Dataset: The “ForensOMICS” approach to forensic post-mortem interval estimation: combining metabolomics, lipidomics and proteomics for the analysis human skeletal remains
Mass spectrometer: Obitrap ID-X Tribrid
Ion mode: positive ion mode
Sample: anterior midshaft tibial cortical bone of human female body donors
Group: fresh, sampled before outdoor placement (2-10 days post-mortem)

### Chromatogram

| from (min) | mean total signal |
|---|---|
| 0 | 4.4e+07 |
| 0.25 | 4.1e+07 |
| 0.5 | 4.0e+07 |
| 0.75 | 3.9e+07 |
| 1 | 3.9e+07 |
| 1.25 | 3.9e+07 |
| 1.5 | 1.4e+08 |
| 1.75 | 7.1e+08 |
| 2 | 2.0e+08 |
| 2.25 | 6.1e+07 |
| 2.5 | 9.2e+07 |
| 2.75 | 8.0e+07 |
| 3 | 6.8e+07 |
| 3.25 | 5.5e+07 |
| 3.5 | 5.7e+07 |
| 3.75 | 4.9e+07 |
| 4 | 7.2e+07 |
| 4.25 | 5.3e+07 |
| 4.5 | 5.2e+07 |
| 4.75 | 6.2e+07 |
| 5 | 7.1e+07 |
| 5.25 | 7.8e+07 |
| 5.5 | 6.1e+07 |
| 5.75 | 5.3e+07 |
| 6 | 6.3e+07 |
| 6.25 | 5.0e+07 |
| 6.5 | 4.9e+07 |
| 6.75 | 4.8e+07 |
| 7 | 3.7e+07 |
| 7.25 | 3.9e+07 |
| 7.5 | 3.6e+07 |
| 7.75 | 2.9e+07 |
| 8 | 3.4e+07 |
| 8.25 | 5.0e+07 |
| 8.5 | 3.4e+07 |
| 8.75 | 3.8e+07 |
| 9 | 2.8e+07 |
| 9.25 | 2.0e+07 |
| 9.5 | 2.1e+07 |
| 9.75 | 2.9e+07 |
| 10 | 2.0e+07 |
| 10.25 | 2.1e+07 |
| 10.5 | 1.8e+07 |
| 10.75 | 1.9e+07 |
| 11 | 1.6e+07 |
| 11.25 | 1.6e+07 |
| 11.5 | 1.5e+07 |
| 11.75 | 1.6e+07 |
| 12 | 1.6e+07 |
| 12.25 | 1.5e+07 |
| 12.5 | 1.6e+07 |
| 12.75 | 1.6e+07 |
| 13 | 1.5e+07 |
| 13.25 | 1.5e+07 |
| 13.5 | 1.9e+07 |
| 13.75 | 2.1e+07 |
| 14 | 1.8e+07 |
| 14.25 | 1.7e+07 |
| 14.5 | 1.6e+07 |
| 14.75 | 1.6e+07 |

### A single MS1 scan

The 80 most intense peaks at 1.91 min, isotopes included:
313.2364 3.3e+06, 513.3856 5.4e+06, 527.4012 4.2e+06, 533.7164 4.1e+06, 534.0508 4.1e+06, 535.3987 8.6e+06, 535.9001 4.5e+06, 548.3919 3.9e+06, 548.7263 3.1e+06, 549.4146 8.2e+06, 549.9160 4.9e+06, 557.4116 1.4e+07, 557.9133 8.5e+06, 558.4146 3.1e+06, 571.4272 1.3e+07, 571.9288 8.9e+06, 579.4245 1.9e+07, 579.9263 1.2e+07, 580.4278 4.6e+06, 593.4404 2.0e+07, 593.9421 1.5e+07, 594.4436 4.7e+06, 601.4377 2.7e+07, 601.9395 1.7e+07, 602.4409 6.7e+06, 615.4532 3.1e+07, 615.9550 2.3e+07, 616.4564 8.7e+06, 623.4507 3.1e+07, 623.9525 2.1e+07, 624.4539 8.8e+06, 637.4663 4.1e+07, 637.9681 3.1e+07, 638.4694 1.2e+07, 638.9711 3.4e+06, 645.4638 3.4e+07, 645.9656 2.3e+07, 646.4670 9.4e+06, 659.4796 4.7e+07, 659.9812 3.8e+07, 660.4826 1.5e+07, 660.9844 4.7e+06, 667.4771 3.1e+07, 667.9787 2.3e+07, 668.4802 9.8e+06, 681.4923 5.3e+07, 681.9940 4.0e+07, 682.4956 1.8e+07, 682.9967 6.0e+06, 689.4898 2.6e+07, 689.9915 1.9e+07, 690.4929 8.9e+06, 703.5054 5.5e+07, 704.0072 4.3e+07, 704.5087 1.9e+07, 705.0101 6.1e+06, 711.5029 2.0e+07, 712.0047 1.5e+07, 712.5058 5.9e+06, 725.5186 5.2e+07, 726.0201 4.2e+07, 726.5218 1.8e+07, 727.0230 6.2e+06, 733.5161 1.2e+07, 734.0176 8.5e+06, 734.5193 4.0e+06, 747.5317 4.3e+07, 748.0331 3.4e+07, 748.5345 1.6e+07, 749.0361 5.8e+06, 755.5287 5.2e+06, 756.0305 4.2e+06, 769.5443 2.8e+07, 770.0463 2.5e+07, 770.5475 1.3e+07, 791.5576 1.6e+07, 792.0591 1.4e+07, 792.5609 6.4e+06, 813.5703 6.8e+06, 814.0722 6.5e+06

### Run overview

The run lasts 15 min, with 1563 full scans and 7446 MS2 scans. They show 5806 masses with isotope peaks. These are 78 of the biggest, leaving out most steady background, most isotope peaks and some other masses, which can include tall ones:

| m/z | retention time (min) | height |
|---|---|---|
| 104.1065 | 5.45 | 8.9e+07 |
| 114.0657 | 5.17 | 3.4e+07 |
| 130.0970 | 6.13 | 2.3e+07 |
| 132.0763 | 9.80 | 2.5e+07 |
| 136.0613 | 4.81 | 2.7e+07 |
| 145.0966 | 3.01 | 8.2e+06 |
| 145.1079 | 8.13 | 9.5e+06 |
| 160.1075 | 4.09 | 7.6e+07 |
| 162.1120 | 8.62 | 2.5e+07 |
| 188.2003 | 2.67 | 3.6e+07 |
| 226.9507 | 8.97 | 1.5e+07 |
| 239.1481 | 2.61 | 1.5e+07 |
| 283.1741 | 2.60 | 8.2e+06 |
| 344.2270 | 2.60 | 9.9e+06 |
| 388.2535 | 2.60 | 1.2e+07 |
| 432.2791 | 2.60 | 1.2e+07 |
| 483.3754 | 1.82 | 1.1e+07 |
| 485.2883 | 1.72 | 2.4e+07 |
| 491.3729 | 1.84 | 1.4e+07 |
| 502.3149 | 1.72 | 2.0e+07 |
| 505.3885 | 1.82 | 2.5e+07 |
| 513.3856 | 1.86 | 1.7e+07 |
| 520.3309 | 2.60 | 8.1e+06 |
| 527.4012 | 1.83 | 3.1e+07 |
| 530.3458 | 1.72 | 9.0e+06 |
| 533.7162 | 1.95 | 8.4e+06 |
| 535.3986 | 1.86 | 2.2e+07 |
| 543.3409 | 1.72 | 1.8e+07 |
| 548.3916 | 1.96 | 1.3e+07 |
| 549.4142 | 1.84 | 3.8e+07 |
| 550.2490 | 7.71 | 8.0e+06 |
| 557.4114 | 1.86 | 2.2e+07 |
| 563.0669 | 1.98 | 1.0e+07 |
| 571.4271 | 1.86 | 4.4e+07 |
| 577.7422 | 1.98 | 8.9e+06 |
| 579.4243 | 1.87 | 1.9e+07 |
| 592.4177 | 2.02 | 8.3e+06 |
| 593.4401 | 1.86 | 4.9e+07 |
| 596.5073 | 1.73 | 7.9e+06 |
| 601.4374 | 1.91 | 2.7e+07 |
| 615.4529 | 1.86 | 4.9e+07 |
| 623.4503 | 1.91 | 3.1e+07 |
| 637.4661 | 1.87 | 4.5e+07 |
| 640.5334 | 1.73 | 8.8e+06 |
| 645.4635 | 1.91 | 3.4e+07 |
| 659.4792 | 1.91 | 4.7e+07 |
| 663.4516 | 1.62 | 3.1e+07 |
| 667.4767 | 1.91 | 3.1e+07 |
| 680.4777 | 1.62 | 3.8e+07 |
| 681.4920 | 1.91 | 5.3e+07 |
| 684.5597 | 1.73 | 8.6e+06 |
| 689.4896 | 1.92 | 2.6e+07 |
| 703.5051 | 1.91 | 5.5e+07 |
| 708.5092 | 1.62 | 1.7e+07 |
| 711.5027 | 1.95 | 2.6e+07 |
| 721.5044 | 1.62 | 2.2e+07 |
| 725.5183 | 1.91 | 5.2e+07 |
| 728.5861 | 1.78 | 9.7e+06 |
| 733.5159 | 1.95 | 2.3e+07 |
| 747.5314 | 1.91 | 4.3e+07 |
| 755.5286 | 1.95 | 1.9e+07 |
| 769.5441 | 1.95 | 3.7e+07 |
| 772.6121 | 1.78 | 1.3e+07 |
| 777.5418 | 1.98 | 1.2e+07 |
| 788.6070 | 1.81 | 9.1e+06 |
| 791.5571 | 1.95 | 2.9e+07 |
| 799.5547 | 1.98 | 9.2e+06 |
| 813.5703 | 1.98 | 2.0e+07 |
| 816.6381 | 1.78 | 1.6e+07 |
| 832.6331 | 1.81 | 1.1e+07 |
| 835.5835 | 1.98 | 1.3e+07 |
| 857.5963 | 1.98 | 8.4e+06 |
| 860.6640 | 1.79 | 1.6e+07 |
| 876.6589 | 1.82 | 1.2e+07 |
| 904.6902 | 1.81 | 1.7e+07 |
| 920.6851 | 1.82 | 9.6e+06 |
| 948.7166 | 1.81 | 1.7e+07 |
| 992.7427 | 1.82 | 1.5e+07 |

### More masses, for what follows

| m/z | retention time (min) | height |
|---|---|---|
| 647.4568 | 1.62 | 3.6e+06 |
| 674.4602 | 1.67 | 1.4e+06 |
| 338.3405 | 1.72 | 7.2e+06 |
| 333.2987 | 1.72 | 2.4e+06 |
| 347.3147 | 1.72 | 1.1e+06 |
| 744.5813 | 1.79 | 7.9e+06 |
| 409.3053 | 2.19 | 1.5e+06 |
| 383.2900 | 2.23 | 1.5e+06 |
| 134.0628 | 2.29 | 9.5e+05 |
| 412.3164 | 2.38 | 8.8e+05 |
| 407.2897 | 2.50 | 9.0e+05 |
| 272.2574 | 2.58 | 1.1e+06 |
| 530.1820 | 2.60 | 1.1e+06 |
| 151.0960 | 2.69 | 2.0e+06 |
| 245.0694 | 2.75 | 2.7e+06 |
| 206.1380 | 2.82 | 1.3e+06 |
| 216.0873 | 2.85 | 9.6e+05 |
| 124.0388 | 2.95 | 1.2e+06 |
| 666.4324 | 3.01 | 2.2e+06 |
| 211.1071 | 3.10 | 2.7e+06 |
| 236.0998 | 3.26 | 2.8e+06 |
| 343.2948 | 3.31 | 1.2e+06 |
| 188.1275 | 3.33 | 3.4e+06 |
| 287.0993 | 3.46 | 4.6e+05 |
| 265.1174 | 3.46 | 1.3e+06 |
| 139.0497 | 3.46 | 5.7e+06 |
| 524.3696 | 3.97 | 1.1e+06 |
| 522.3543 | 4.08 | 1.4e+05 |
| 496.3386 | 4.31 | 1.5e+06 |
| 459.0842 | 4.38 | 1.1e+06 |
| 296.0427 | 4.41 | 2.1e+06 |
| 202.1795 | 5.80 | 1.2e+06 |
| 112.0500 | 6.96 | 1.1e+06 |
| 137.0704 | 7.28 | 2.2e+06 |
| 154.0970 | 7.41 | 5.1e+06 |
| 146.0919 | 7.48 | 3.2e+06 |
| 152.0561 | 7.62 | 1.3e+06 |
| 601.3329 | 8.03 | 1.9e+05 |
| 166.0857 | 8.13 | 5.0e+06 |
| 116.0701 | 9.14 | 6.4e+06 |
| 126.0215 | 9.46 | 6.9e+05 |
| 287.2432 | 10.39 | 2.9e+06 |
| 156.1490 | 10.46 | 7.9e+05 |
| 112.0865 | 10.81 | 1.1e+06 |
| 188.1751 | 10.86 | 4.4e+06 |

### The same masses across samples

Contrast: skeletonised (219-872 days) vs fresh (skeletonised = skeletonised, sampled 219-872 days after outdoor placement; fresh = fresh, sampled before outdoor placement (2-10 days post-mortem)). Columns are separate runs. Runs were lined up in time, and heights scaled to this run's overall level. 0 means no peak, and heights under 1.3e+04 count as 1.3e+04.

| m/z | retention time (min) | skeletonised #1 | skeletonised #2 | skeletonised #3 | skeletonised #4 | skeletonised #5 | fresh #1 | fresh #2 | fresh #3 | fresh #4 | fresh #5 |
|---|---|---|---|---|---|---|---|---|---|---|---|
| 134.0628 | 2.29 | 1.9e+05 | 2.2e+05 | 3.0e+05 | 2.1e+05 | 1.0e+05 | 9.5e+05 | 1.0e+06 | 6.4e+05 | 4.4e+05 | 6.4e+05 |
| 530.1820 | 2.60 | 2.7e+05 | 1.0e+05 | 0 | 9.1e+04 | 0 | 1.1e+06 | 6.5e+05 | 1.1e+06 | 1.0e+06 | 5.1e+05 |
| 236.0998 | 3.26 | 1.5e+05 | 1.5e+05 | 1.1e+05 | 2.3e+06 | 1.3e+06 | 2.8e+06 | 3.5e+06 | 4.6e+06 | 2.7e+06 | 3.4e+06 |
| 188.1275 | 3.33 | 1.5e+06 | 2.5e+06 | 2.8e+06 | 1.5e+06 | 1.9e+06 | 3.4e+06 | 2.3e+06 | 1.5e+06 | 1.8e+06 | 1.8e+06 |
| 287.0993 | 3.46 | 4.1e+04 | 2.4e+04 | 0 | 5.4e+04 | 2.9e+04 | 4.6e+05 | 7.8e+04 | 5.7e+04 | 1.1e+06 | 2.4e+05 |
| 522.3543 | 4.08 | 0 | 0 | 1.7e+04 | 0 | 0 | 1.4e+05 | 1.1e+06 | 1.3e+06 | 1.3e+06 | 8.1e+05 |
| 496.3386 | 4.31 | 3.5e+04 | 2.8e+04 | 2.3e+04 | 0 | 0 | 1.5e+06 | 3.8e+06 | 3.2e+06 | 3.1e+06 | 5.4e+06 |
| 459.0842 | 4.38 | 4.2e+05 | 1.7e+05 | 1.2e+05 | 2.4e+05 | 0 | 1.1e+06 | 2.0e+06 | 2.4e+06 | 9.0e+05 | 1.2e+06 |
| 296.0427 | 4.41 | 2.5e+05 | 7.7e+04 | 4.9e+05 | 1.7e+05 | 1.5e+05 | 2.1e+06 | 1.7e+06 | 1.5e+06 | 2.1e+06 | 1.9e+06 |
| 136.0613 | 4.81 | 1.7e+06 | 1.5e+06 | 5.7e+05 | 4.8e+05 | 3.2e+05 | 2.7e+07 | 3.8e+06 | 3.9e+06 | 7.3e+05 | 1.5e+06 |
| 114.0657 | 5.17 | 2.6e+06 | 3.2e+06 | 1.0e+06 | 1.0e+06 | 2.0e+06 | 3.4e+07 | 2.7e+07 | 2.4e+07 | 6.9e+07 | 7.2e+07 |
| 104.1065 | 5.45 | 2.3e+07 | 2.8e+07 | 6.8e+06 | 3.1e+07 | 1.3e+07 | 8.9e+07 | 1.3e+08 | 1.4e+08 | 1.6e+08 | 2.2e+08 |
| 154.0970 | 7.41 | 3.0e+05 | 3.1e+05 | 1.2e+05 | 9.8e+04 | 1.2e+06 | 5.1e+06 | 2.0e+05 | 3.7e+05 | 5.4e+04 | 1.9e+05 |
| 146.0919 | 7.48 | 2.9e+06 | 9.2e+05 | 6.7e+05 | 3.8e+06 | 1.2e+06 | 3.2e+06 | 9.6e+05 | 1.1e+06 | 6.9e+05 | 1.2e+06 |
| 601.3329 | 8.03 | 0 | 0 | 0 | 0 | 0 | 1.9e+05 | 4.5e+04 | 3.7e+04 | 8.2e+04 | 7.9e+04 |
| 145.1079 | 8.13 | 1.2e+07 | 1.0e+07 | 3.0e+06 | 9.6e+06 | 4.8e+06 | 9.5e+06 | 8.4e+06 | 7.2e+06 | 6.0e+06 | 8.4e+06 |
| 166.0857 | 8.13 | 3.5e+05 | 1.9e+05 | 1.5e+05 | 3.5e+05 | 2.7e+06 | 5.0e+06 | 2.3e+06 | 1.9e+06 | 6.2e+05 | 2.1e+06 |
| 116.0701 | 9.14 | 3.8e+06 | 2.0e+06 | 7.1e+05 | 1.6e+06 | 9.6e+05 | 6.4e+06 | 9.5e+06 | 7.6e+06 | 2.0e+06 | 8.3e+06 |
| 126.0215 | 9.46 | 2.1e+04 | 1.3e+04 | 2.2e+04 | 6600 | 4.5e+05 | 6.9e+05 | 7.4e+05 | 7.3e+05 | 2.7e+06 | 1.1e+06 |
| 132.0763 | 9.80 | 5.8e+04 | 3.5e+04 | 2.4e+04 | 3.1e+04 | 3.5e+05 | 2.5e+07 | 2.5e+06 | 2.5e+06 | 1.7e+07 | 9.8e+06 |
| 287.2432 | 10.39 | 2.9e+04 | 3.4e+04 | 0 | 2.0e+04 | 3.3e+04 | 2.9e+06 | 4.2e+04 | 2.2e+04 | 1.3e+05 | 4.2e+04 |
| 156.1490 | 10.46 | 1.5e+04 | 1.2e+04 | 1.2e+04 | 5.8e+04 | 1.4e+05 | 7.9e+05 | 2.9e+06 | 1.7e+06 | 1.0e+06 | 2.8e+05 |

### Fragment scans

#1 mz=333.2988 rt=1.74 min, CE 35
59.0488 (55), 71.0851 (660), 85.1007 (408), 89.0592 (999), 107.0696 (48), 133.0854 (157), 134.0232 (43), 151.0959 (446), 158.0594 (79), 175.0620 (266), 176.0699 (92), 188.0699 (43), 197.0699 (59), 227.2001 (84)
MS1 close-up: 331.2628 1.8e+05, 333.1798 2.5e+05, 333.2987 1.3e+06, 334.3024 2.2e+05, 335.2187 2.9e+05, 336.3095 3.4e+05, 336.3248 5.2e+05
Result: Tentatively 2-[2-(2-tridecoxyethoxy)ethoxy]ethanol, CCCCCCCCCCCCCOCCOCCOCCO or a related isomer (C19H40O4, [M+H]+).
Assigned peaks: 151.0959 C6H15O4+ (C13H26 lost) | 107.0696 C4H11O3+ | 85.1007 C6H13+ | 71.0851 C5H11+ | 59.0488 C3H7O+

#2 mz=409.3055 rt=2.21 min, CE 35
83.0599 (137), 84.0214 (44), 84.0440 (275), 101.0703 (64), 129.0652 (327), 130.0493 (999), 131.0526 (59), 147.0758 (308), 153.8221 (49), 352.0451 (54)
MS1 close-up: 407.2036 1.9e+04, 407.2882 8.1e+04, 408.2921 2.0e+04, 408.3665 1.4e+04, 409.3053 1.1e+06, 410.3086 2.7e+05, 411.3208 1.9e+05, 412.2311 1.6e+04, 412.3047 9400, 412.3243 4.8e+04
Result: C23H40N2O4, seen as [M+H]+: FA 18:2 amide of glutamine. Double-bond position and branching are not determined.
Assigned peaks: 147.0758 C5H11N2O3+ | 130.0493 C5H8NO3+ | 129.0652 C5H9N2O2+ | 101.0703 C4H9N2O+ | 84.0440 C4H6NO+

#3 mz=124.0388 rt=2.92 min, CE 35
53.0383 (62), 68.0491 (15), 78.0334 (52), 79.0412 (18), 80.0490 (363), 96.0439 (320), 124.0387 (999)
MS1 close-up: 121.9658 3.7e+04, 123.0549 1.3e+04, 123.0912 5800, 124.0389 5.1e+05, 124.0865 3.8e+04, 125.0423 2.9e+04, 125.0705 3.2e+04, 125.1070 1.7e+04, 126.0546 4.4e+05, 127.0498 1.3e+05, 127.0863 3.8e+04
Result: [M+H]+ of nicotinic acid (C6H5NO2); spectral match. O=C(O)c1cccnc1 The isomer Isonicotinic acid (O=C(O)c1ccncc1) fits about as well.
Assigned peaks: 124.0387 C6H6NO2+ precursor | 96.0439 C5H6NO+ (CO lost) | 80.0490 C5H6N+ (CO2 lost) | 78.0334 C5H4N+ (CH2O2 lost) | 68.0491 C4H6N+ (C2O2 lost) | 53.0383 C4H5+ (C2HNO2 lost)

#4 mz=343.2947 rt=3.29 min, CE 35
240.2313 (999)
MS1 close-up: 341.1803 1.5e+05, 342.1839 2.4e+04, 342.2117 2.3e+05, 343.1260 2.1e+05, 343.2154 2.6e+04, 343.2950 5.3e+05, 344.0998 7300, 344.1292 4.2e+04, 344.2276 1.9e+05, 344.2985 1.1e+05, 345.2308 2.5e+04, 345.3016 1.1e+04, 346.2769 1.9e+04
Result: Level 2: Lauramidopropyl betaine | C19H39N2O3 | [M]+ | CCCCCCCCCCCC(=O)NCCC[N+](C)(C)CC(=O)O Chain, branch and double-bond positions are not determined.
Assigned peaks: 240.2313 C15H30NO+ (C4H9NO2 lost)

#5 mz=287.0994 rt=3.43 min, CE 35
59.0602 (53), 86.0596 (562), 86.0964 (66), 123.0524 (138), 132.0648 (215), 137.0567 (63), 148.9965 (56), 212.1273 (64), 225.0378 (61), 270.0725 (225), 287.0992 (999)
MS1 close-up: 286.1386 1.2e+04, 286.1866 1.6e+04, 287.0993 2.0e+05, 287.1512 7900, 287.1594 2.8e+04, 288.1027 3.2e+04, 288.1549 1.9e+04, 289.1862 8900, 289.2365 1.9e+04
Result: Likely Phenylacetylglutamine, NC(=O)CCC(NC(=O)Cc1ccccc1)C(=O)O (C13H16N2O4, [M+Na]+).
Assigned peaks: 287.0992 C13H16N2NaO4+ precursor | 270.0725 C13H13NNaO4+ (NH3 lost) | 137.0567 C6H10NaO2+ (C7H6N2O2 lost) | 132.0648 C5H10NO3+ (*C(CCC(N)=O)C(=O)O) | 123.0524 C4H8N2NaO+ (C9H8O3 lost) | 86.0964 C5H12N+ | 86.0596 C4H8NO+ | 59.0602 C2H7N2+
Candidates for C13H16N2O4 [M+Na]+, with the chance of each: Phenylacetylglutamine, NC(=O)CCC(NC(=O)Cc1ccccc1)C(=O)O 0.82 | other 0.18

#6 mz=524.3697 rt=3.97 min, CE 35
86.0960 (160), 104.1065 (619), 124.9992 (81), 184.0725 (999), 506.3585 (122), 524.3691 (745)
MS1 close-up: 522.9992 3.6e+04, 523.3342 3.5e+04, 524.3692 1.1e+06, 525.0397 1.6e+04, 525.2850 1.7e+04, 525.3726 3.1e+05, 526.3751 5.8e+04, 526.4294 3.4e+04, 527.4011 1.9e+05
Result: Level 3: LPC 18:0 | C26H54NO7P | [M+H]+.
Assigned peaks: 524.3691 C26H55NO7P+ precursor | 506.3585 C26H53NO6P+ (H2O lost) | 184.0725 C5H15NO4P+ | 124.9992 C2H6O4P+ | 104.1065 C5H14NO+ | 86.0960 C5H12N+

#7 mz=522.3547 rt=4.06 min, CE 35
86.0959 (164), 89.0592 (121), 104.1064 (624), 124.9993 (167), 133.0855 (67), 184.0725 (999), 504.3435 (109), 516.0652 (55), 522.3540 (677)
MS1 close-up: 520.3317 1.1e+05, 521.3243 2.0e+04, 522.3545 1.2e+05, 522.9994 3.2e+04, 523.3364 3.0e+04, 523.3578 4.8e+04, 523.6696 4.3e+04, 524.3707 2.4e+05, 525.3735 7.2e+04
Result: LPC 18:1, C26H52NO7P, [M+H]+; lysophosphatidylcholine by its class-specific fragments.
Assigned peaks: 522.3540 C26H53NO7P+ precursor | 504.3435 C26H51NO6P+ (H2O lost) | 184.0725 C5H15NO4P+ | 124.9993 C2H6O4P+ | 104.1064 C5H14NO+ | 86.0959 C5H12N+

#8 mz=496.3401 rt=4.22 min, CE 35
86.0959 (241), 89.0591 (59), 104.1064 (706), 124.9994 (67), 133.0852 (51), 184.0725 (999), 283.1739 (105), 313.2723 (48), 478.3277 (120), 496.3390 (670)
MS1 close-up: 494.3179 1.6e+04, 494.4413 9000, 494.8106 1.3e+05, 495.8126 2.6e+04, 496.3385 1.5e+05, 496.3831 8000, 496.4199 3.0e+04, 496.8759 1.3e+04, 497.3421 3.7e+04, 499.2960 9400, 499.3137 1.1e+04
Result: Lipid LPC 16:0 (C24H50NO7P, [M+H]+), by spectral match.
Assigned peaks: 496.3390 C24H51NO7P+ precursor | 478.3277 C24H49NO6P+ (H2O lost) | 313.2723 C19H37O3+ (C5H14NO4P lost) | 184.0725 C5H15NO4P+ | 124.9994 C2H6O4P+ | 104.1064 C5H14NO+ | 86.0959 C5H12N+

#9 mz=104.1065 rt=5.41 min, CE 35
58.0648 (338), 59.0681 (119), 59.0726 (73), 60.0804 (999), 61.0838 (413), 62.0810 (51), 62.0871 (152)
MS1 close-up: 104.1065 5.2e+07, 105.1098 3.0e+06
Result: C5H14NO, seen as [M]+; assigned to Choline, C[N+](C)(C)CCO. Class: Organonitrogen compounds.
Assigned peaks: 60.0804 C3H10N+ protonated trimethylamine | 58.0648 C3H8N+ dimethyliminium
Candidates for C5H14NO [M]+, with the chance of each: Choline, C[N+](C)(C)CCO 0.94 | other 0.06

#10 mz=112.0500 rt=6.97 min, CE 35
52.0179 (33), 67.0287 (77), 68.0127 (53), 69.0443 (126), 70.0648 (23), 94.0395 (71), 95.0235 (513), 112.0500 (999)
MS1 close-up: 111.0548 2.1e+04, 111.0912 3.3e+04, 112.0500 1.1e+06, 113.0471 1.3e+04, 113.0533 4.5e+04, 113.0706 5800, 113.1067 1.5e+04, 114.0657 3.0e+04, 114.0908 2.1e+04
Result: [M+H]+, C4H5N3O, Nc1ccnc(=O)[nH]1, Cytosine [level 2].
Assigned peaks: 112.0500 C4H6N3O+ precursor | 95.0235 C4H3N2O+ (NH3 lost) | 94.0395 C4H4N3+ (H2O lost) | 69.0443 C3H5N2+ (HNCO lost) | 68.0127 C3H2NO+ (CH4N2 lost) | 67.0287 C3H3N2+ (CH3NO lost) | 52.0179 C3H2N+ (CH4N2O lost)

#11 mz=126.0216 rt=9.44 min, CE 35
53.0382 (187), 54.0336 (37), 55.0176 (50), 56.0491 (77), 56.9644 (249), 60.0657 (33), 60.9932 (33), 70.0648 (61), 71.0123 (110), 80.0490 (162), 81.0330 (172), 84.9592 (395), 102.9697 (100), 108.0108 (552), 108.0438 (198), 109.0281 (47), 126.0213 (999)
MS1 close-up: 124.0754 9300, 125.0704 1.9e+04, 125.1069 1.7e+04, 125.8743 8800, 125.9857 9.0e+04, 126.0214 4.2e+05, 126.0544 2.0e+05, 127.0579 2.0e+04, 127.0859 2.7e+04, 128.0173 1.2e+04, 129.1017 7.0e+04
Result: Likely Taurine, NCCS(=O)(=O)O (C2H7NO3S, [M+H]+).

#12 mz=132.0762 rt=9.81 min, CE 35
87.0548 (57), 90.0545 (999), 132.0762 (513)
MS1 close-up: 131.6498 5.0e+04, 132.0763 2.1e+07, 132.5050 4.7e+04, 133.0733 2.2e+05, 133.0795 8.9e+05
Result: [M+H]+, C4H9N3O2, CN(CC(=O)O)C(=N)N, Creatine [level 2].
Assigned peaks: 132.0762 C4H10N3O2+ precursor | 90.0545 C3H8NO2+ (CH2N2 lost) | 87.0548 C3H7N2O+ (CH3NO lost)

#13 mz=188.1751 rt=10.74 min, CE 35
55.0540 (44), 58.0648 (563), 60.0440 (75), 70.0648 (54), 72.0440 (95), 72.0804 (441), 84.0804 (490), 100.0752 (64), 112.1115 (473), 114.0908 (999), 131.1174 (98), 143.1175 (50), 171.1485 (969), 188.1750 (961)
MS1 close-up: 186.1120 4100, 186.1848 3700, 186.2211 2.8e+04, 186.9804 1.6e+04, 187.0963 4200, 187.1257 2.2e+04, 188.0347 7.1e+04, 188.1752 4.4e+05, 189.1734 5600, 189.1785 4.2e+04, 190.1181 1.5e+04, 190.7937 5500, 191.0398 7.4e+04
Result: N8-Acetylspermidine, C9H21N3O, [M+H]+, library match (level 2). SMILES CC(O)=NCCCCNCCCN.
Assigned peaks: 188.1750 C9H22N3O+ precursor | 171.1485 C9H19N2O+ (NH3 lost) | 143.1175 C7H15N2O+ (C2H7N lost) | 131.1174 C6H15N2O+ (*NCCCCN=C(C)O) | 114.0908 C6H12NO+ (*CCCCN=C(C)O) | 112.1115 C7H14N+ (C2H8N2O lost) | 100.0752 C5H10NO+ (*CCCN=C(C)O) | 84.0804 C5H10N+ (C4H12N2O lost) | 72.0804 C4H10N+ (C5H12N2O lost) | 72.0440 C3H6NO+ (C6H16N2 lost) | 70.0648 C4H8N+ (C5H14N2O lost) | 60.0440 C2H6NO+ (C7H16N2 lost) | 58.0648 C3H8N+ (C6H14N2O lost) | 55.0540 C4H7+ (C5H15N3O lost)

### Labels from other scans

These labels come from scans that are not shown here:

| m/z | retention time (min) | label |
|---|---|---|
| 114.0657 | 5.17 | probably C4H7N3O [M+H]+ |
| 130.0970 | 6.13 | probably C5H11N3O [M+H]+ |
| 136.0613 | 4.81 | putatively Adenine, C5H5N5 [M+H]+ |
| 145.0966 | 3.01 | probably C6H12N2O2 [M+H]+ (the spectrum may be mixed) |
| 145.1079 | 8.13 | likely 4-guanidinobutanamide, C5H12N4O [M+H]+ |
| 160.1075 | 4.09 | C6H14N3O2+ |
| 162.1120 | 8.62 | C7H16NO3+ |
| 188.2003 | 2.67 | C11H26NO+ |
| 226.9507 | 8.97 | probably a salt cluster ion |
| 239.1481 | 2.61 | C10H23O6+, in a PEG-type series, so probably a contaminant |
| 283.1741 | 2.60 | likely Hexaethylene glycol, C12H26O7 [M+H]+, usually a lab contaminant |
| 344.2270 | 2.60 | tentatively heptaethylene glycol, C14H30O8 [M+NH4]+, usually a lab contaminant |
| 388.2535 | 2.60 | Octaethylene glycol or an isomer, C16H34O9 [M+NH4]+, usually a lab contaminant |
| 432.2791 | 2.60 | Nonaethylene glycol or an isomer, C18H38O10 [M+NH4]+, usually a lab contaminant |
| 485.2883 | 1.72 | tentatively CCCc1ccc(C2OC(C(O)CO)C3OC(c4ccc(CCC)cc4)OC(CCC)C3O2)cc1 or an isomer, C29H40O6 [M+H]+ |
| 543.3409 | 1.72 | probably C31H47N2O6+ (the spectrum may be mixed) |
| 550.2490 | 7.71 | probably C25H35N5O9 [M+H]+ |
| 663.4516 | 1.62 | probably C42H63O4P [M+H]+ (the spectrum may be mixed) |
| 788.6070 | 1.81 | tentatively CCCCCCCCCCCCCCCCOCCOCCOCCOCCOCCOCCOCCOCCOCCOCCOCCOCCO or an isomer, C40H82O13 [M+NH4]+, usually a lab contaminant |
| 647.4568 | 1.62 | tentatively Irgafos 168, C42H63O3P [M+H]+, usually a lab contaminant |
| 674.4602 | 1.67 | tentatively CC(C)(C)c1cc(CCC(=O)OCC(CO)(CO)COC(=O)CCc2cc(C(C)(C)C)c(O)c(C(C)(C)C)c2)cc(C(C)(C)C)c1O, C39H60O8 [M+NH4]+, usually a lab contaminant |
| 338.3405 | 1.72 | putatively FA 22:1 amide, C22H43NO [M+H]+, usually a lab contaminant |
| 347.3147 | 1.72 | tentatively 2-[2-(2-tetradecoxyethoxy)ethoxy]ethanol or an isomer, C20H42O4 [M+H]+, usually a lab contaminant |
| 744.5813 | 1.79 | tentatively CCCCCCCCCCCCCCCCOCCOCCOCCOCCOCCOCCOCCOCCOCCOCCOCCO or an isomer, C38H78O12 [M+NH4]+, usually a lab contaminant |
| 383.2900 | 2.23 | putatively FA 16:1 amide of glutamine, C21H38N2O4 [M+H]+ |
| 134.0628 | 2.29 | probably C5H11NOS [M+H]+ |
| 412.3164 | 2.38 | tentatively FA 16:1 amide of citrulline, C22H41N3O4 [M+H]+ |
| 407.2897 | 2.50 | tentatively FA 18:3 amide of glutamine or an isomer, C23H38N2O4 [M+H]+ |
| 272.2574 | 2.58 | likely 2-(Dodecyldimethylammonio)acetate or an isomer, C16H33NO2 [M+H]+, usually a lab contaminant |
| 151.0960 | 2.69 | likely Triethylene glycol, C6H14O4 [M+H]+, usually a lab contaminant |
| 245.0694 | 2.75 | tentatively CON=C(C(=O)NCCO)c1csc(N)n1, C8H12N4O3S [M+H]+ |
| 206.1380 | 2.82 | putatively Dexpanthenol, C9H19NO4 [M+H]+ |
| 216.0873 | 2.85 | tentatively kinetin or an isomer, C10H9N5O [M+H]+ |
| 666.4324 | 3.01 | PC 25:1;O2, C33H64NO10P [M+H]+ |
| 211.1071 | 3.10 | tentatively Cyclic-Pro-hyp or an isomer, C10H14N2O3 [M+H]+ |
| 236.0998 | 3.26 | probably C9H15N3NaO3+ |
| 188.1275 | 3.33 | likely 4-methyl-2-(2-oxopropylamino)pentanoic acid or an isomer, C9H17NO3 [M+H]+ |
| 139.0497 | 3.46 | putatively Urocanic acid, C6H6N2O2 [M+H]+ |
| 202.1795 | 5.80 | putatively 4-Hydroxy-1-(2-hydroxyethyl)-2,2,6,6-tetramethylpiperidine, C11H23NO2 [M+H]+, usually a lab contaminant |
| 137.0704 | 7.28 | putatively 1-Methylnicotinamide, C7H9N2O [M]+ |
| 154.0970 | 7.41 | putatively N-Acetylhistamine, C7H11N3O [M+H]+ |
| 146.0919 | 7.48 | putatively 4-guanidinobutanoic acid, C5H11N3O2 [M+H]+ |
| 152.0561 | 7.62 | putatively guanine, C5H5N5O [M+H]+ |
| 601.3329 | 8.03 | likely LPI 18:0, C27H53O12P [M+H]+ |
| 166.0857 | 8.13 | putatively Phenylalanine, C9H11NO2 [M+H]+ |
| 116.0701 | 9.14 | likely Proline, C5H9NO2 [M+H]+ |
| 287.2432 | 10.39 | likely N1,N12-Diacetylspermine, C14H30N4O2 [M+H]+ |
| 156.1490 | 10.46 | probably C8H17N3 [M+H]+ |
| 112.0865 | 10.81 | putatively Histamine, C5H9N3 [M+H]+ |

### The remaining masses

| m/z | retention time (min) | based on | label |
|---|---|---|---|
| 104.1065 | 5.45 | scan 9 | Choline, C5H14NO [M]+ |
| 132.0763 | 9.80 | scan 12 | putatively Creatine, C4H9N3O2 [M+H]+ |
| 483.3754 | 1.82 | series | likely an ethoxylated polymer, in a series 44.026 Da apart in neutral mass |
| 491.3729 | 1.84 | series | likely an ethoxylated polymer, in a series 44.026 Da apart in neutral mass |
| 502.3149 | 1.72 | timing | probably [M+NH4]+ of the molecule that gives 485.2883 (C29H40O6) |
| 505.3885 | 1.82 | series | likely an ethoxylated polymer, in a series 44.026 Da apart in neutral mass |
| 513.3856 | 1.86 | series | likely an ethoxylated polymer, in a series 44.026 Da apart in neutral mass |
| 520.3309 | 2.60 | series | likely an ethoxylated polymer, in a series 44.026 Da apart in neutral mass |
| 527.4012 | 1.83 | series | likely an ethoxylated polymer, in a series 44.026 Da apart in neutral mass |
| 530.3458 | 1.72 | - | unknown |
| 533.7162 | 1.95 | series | likely an ethoxylated polymer, in a series 44.026 Da apart in neutral mass |
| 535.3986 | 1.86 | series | likely an ethoxylated polymer, in a series 44.026 Da apart in neutral mass |
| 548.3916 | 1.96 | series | likely an ethoxylated polymer, in a series 44.026 Da apart in neutral mass |
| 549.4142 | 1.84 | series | likely an ethoxylated polymer, in a series 44.026 Da apart in neutral mass |
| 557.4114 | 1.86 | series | likely an ethoxylated polymer, in a series 44.026 Da apart in neutral mass |
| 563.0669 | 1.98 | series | likely an ethoxylated polymer, in a series 44.026 Da apart in neutral mass |
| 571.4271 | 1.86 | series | likely an ethoxylated polymer, in a series 44.026 Da apart in neutral mass |
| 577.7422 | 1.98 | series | likely an ethoxylated polymer, in a series 44.026 Da apart in neutral mass |
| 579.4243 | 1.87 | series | likely an ethoxylated polymer, in a series 44.026 Da apart in neutral mass |
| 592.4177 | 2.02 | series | likely an ethoxylated polymer, in a series 44.026 Da apart in neutral mass |
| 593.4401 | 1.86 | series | likely an ethoxylated polymer, in a series 44.026 Da apart in neutral mass |
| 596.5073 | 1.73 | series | likely an ethoxylated polymer, in a series 44.026 Da apart in neutral mass |
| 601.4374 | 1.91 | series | likely an ethoxylated polymer, in a series 44.026 Da apart in neutral mass |
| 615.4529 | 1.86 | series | likely an ethoxylated polymer, in a series 44.026 Da apart in neutral mass |
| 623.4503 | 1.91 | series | likely an ethoxylated polymer, in a series 44.026 Da apart in neutral mass |
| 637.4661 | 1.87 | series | likely an ethoxylated polymer, in a series 44.026 Da apart in neutral mass |
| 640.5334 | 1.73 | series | likely an ethoxylated polymer, in a series 44.026 Da apart in neutral mass |
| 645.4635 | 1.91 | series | likely an ethoxylated polymer, in a series 44.026 Da apart in neutral mass |
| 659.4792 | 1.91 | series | likely an ethoxylated polymer, in a series 44.026 Da apart in neutral mass |
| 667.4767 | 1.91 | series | likely an ethoxylated polymer, in a series 44.026 Da apart in neutral mass |
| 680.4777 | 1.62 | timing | probably [M+NH4]+ of the molecule that gives 663.4516 (C42H63O4P) |
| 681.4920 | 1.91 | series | likely an ethoxylated polymer, in a series 44.026 Da apart in neutral mass |
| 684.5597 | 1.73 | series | likely an ethoxylated polymer, in a series 44.026 Da apart in neutral mass |
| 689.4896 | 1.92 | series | likely an ethoxylated polymer, in a series 44.026 Da apart in neutral mass |
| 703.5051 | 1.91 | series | likely an ethoxylated polymer, in a series 44.026 Da apart in neutral mass |
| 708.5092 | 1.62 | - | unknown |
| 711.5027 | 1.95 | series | likely an ethoxylated polymer, in a series 44.026 Da apart in neutral mass |
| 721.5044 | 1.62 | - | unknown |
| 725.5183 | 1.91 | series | likely an ethoxylated polymer, in a series 44.026 Da apart in neutral mass |
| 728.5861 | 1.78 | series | likely an ethoxylated polymer, in a series 44.026 Da apart in neutral mass |
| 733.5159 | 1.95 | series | likely an ethoxylated polymer, in a series 44.026 Da apart in neutral mass |
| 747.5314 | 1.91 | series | likely an ethoxylated polymer, in a series 44.026 Da apart in neutral mass |
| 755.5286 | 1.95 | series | likely an ethoxylated polymer, in a series 44.026 Da apart in neutral mass |
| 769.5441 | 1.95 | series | likely an ethoxylated polymer, in a series 44.026 Da apart in neutral mass |
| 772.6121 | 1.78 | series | likely an ethoxylated polymer, in a series 44.026 Da apart in neutral mass |
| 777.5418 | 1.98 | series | likely an ethoxylated polymer, in a series 44.026 Da apart in neutral mass |
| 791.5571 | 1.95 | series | likely an ethoxylated polymer, in a series 44.026 Da apart in neutral mass |
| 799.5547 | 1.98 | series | likely an ethoxylated polymer, in a series 44.026 Da apart in neutral mass |
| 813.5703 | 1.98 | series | likely an ethoxylated polymer, in a series 44.026 Da apart in neutral mass |
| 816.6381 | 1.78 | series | likely an ethoxylated polymer, in a series 44.026 Da apart in neutral mass |
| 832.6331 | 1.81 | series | likely an ethoxylated polymer, in a series 44.026 Da apart in neutral mass |
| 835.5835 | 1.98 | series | likely an ethoxylated polymer, in a series 44.026 Da apart in neutral mass |
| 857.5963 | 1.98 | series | likely an ethoxylated polymer, in a series 44.026 Da apart in neutral mass |
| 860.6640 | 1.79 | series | likely an ethoxylated polymer, in a series 44.026 Da apart in neutral mass |
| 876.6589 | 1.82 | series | likely an ethoxylated polymer, in a series 44.026 Da apart in neutral mass |
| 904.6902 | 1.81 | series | likely an ethoxylated polymer, in a series 44.026 Da apart in neutral mass |
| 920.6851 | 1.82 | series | likely an ethoxylated polymer, in a series 44.026 Da apart in neutral mass |
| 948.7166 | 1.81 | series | likely an ethoxylated polymer, in a series 44.026 Da apart in neutral mass |
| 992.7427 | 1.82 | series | likely an ethoxylated polymer, in a series 44.026 Da apart in neutral mass |
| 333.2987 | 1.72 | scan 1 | tentatively 2-[2-(2-tridecoxyethoxy)ethoxy]ethanol or an isomer, C19H40O4 [M+H]+, usually a lab contaminant |
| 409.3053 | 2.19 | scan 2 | putatively FA 18:2 amide of glutamine, C23H40N2O4 [M+H]+ |
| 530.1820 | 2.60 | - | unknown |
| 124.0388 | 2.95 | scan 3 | putatively nicotinic acid or an isomer, C6H5NO2 [M+H]+ |
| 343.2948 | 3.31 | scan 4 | putatively Lauramidopropyl betaine or an isomer, C19H39N2O3 [M]+, usually a lab contaminant |
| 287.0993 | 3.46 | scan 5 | likely Phenylacetylglutamine, C13H16N2O4 [M+Na]+ |
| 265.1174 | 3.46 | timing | probably [M+H]+ of the molecule that gives 287.0993 (likely Phenylacetylglutamine) |
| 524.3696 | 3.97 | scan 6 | LPC 18:0, C26H54NO7P [M+H]+ |
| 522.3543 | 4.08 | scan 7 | LPC 18:1, C26H52NO7P [M+H]+ |
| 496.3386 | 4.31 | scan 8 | putatively LPC 16:0, C24H50NO7P [M+H]+ |
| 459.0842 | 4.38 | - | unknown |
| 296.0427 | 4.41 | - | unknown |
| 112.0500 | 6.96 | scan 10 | putatively Cytosine, C4H5N3O [M+H]+ |
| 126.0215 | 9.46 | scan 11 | likely Taurine, C2H7NO3S [M+H]+ |
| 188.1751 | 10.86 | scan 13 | putatively N8-Acetylspermidine, C9H21N3O [M+H]+ |

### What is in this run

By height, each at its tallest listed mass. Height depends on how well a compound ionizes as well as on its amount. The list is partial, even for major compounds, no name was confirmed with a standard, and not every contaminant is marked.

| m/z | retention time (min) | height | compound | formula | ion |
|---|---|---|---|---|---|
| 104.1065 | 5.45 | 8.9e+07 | Choline | C5H14NO | [M]+ |
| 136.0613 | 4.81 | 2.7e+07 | putatively Adenine | C5H5N5 | [M+H]+ |
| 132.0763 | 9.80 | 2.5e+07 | putatively Creatine | C4H9N3O2 | [M+H]+ |
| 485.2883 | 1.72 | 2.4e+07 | tentatively CCCc1ccc(C2OC(C(O)CO)C3OC(c4ccc(CCC)cc4)OC(CCC)C3O2)cc1 or an isomer | C29H40O6 | [M+H]+ |
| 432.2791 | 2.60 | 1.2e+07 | Nonaethylene glycol or an isomer, usually a lab contaminant | C18H38O10 | [M+NH4]+ |
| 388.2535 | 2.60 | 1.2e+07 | Octaethylene glycol or an isomer, usually a lab contaminant | C16H34O9 | [M+NH4]+ |
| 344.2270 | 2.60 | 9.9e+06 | tentatively heptaethylene glycol, usually a lab contaminant | C14H30O8 | [M+NH4]+ |
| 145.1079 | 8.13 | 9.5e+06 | likely 4-guanidinobutanamide | C5H12N4O | [M+H]+ |
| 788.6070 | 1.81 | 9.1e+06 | tentatively CCCCCCCCCCCCCCCCOCCOCCOCCOCCOCCOCCOCCOCCOCCOCCOCCOCCO or an isomer, usually a lab contaminant | C40H82O13 | [M+NH4]+ |
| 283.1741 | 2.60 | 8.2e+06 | likely Hexaethylene glycol, usually a lab contaminant | C12H26O7 | [M+H]+ |
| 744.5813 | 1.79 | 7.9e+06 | tentatively CCCCCCCCCCCCCCCCOCCOCCOCCOCCOCCOCCOCCOCCOCCOCCOCCO or an isomer, usually a lab contaminant | C38H78O12 | [M+NH4]+ |
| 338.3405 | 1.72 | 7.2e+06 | putatively FA 22:1 amide, usually a lab contaminant | C22H43NO | [M+H]+ |
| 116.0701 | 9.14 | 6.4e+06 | likely Proline | C5H9NO2 | [M+H]+ |
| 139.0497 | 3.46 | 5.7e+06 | putatively Urocanic acid | C6H6N2O2 | [M+H]+ |
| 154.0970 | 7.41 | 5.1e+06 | putatively N-Acetylhistamine | C7H11N3O | [M+H]+ |
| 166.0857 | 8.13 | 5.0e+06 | putatively Phenylalanine | C9H11NO2 | [M+H]+ |
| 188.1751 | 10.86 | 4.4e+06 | putatively N8-Acetylspermidine | C9H21N3O | [M+H]+ |
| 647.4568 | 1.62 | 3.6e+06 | tentatively Irgafos 168, usually a lab contaminant | C42H63O3P | [M+H]+ |
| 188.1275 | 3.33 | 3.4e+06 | likely 4-methyl-2-(2-oxopropylamino)pentanoic acid or an isomer | C9H17NO3 | [M+H]+ |
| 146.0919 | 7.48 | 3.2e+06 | putatively 4-guanidinobutanoic acid | C5H11N3O2 | [M+H]+ |
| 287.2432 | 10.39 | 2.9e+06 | likely N1,N12-Diacetylspermine | C14H30N4O2 | [M+H]+ |
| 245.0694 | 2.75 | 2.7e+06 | tentatively CON=C(C(=O)NCCO)c1csc(N)n1 | C8H12N4O3S | [M+H]+ |
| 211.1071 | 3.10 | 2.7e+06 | tentatively Cyclic-Pro-hyp or an isomer | C10H14N2O3 | [M+H]+ |
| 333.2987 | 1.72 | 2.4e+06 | tentatively 2-[2-(2-tridecoxyethoxy)ethoxy]ethanol or an isomer, usually a lab contaminant | C19H40O4 | [M+H]+ |
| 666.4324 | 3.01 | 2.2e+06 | PC 25:1;O2 | C33H64NO10P | [M+H]+ |
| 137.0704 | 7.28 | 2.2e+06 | putatively 1-Methylnicotinamide | C7H9N2O | [M]+ |
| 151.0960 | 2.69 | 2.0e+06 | likely Triethylene glycol, usually a lab contaminant | C6H14O4 | [M+H]+ |
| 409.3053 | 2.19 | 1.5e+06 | putatively FA 18:2 amide of glutamine | C23H40N2O4 | [M+H]+ |
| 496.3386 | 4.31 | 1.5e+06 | putatively LPC 16:0 | C24H50NO7P | [M+H]+ |
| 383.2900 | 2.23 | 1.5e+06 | putatively FA 16:1 amide of glutamine | C21H38N2O4 | [M+H]+ |
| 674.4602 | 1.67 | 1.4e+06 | tentatively CC(C)(C)c1cc(CCC(=O)OCC(CO)(CO)COC(=O)CCc2cc(C(C)(C)C)c(O)c(C(C)(C)C)c2)cc(C(C)(C)C)c1O, usually a lab contaminant | C39H60O8 | [M+NH4]+ |
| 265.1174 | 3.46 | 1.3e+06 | likely Phenylacetylglutamine | C13H16N2O4 | probably [M+H]+ |
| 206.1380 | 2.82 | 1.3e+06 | putatively Dexpanthenol | C9H19NO4 | [M+H]+ |
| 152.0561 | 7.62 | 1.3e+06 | putatively guanine | C5H5N5O | [M+H]+ |
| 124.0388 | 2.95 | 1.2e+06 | putatively nicotinic acid or an isomer | C6H5NO2 | [M+H]+ |
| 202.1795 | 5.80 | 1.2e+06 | putatively 4-Hydroxy-1-(2-hydroxyethyl)-2,2,6,6-tetramethylpiperidine, usually a lab contaminant | C11H23NO2 | [M+H]+ |
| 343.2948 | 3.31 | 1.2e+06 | putatively Lauramidopropyl betaine or an isomer, usually a lab contaminant | C19H39N2O3 | [M]+ |
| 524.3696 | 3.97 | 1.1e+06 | LPC 18:0 | C26H54NO7P | [M+H]+ |
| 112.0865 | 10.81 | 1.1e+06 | putatively Histamine | C5H9N3 | [M+H]+ |
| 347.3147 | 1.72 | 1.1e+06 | tentatively 2-[2-(2-tetradecoxyethoxy)ethoxy]ethanol or an isomer, usually a lab contaminant | C20H42O4 | [M+H]+ |
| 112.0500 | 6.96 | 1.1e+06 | putatively Cytosine | C4H5N3O | [M+H]+ |
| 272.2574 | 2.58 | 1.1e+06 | likely 2-(Dodecyldimethylammonio)acetate or an isomer, usually a lab contaminant | C16H33NO2 | [M+H]+ |
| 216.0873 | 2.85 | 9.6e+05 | tentatively kinetin or an isomer | C10H9N5O | [M+H]+ |
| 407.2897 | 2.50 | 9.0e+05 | tentatively FA 18:3 amide of glutamine or an isomer | C23H38N2O4 | [M+H]+ |
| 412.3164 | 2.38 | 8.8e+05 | tentatively FA 16:1 amide of citrulline | C22H41N3O4 | [M+H]+ |

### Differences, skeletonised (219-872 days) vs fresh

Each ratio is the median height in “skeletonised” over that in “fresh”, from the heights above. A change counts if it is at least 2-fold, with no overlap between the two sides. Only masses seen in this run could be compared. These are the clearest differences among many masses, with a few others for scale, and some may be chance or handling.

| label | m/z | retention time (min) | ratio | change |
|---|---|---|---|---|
| putatively N-Acetylhistamine, C7H11N3O [M+H]+ | 154.0970 | 7.41 | 1.5 | not clearly different |
| likely 4-guanidinobutanamide, C5H12N4O [M+H]+ | 145.1079 | 8.13 | 1.1 | not clearly different |
| putatively 4-guanidinobutanoic acid, C5H11N3O2 [M+H]+ | 146.0919 | 7.48 | 1.1 | not clearly different |
| likely 4-methyl-2-(2-oxopropylamino)pentanoic acid or an isomer, C9H17NO3 [M+H]+ | 188.1275 | 3.33 | 1.1 | not clearly different |
| likely N1,N12-Diacetylspermine, C14H30N4O2 [M+H]+ | 287.2432 | 10.39 | 0.69 | not clearly different |
| probably C5H11NOS [M+H]+ | 134.0628 | 2.29 | 0.33 | less in skeletonised |
| likely Proline, C5H9NO2 [M+H]+ | 116.0701 | 9.14 | 0.21 | not clearly different |
| putatively Phenylalanine, C9H11NO2 [M+H]+ | 166.0857 | 8.13 | 0.17 | not clearly different |
| likely LPI 18:0, C27H53O12P [M+H]+ | 601.3329 | 8.03 | under 0.16 | less in skeletonised, where it was not detected |
| Choline, C5H14NO [M]+ | 104.1065 | 5.45 | 0.16 | less in skeletonised |
| putatively Adenine, C5H5N5 [M+H]+ | 136.0613 | 4.81 | 0.15 | not clearly different |
| unknown | 459.0842 | 4.38 | 0.14 | less in skeletonised |
| likely Phenylacetylglutamine, C13H16N2O4 [M+Na]+ | 287.0993 | 3.46 | 0.12 | less in skeletonised |
| unknown | 530.1820 | 2.60 | 0.091 | less in skeletonised |
| unknown | 296.0427 | 4.41 | 0.089 | less in skeletonised |
| probably C4H7N3O [M+H]+ | 114.0657 | 5.17 | 0.059 | less in skeletonised |
| probably C9H15N3NaO3+ | 236.0998 | 3.26 | 0.044 | less in skeletonised |
| likely Taurine, C2H7NO3S [M+H]+ | 126.0215 | 9.46 | 0.028 | less in skeletonised |
| probably C8H17N3 [M+H]+ | 156.1490 | 10.46 | 0.015 | less in skeletonised |
| LPC 18:1, C26H52NO7P [M+H]+ | 522.3543 | 4.08 | under 0.012 | less in skeletonised |
| putatively LPC 16:0, C24H50NO7P [M+H]+ | 496.3386 | 4.31 | 0.0072 | less in skeletonised |
| putatively Creatine, C4H9N3O2 [M+H]+ | 132.0763 | 9.80 | 0.0036 | less in skeletonised |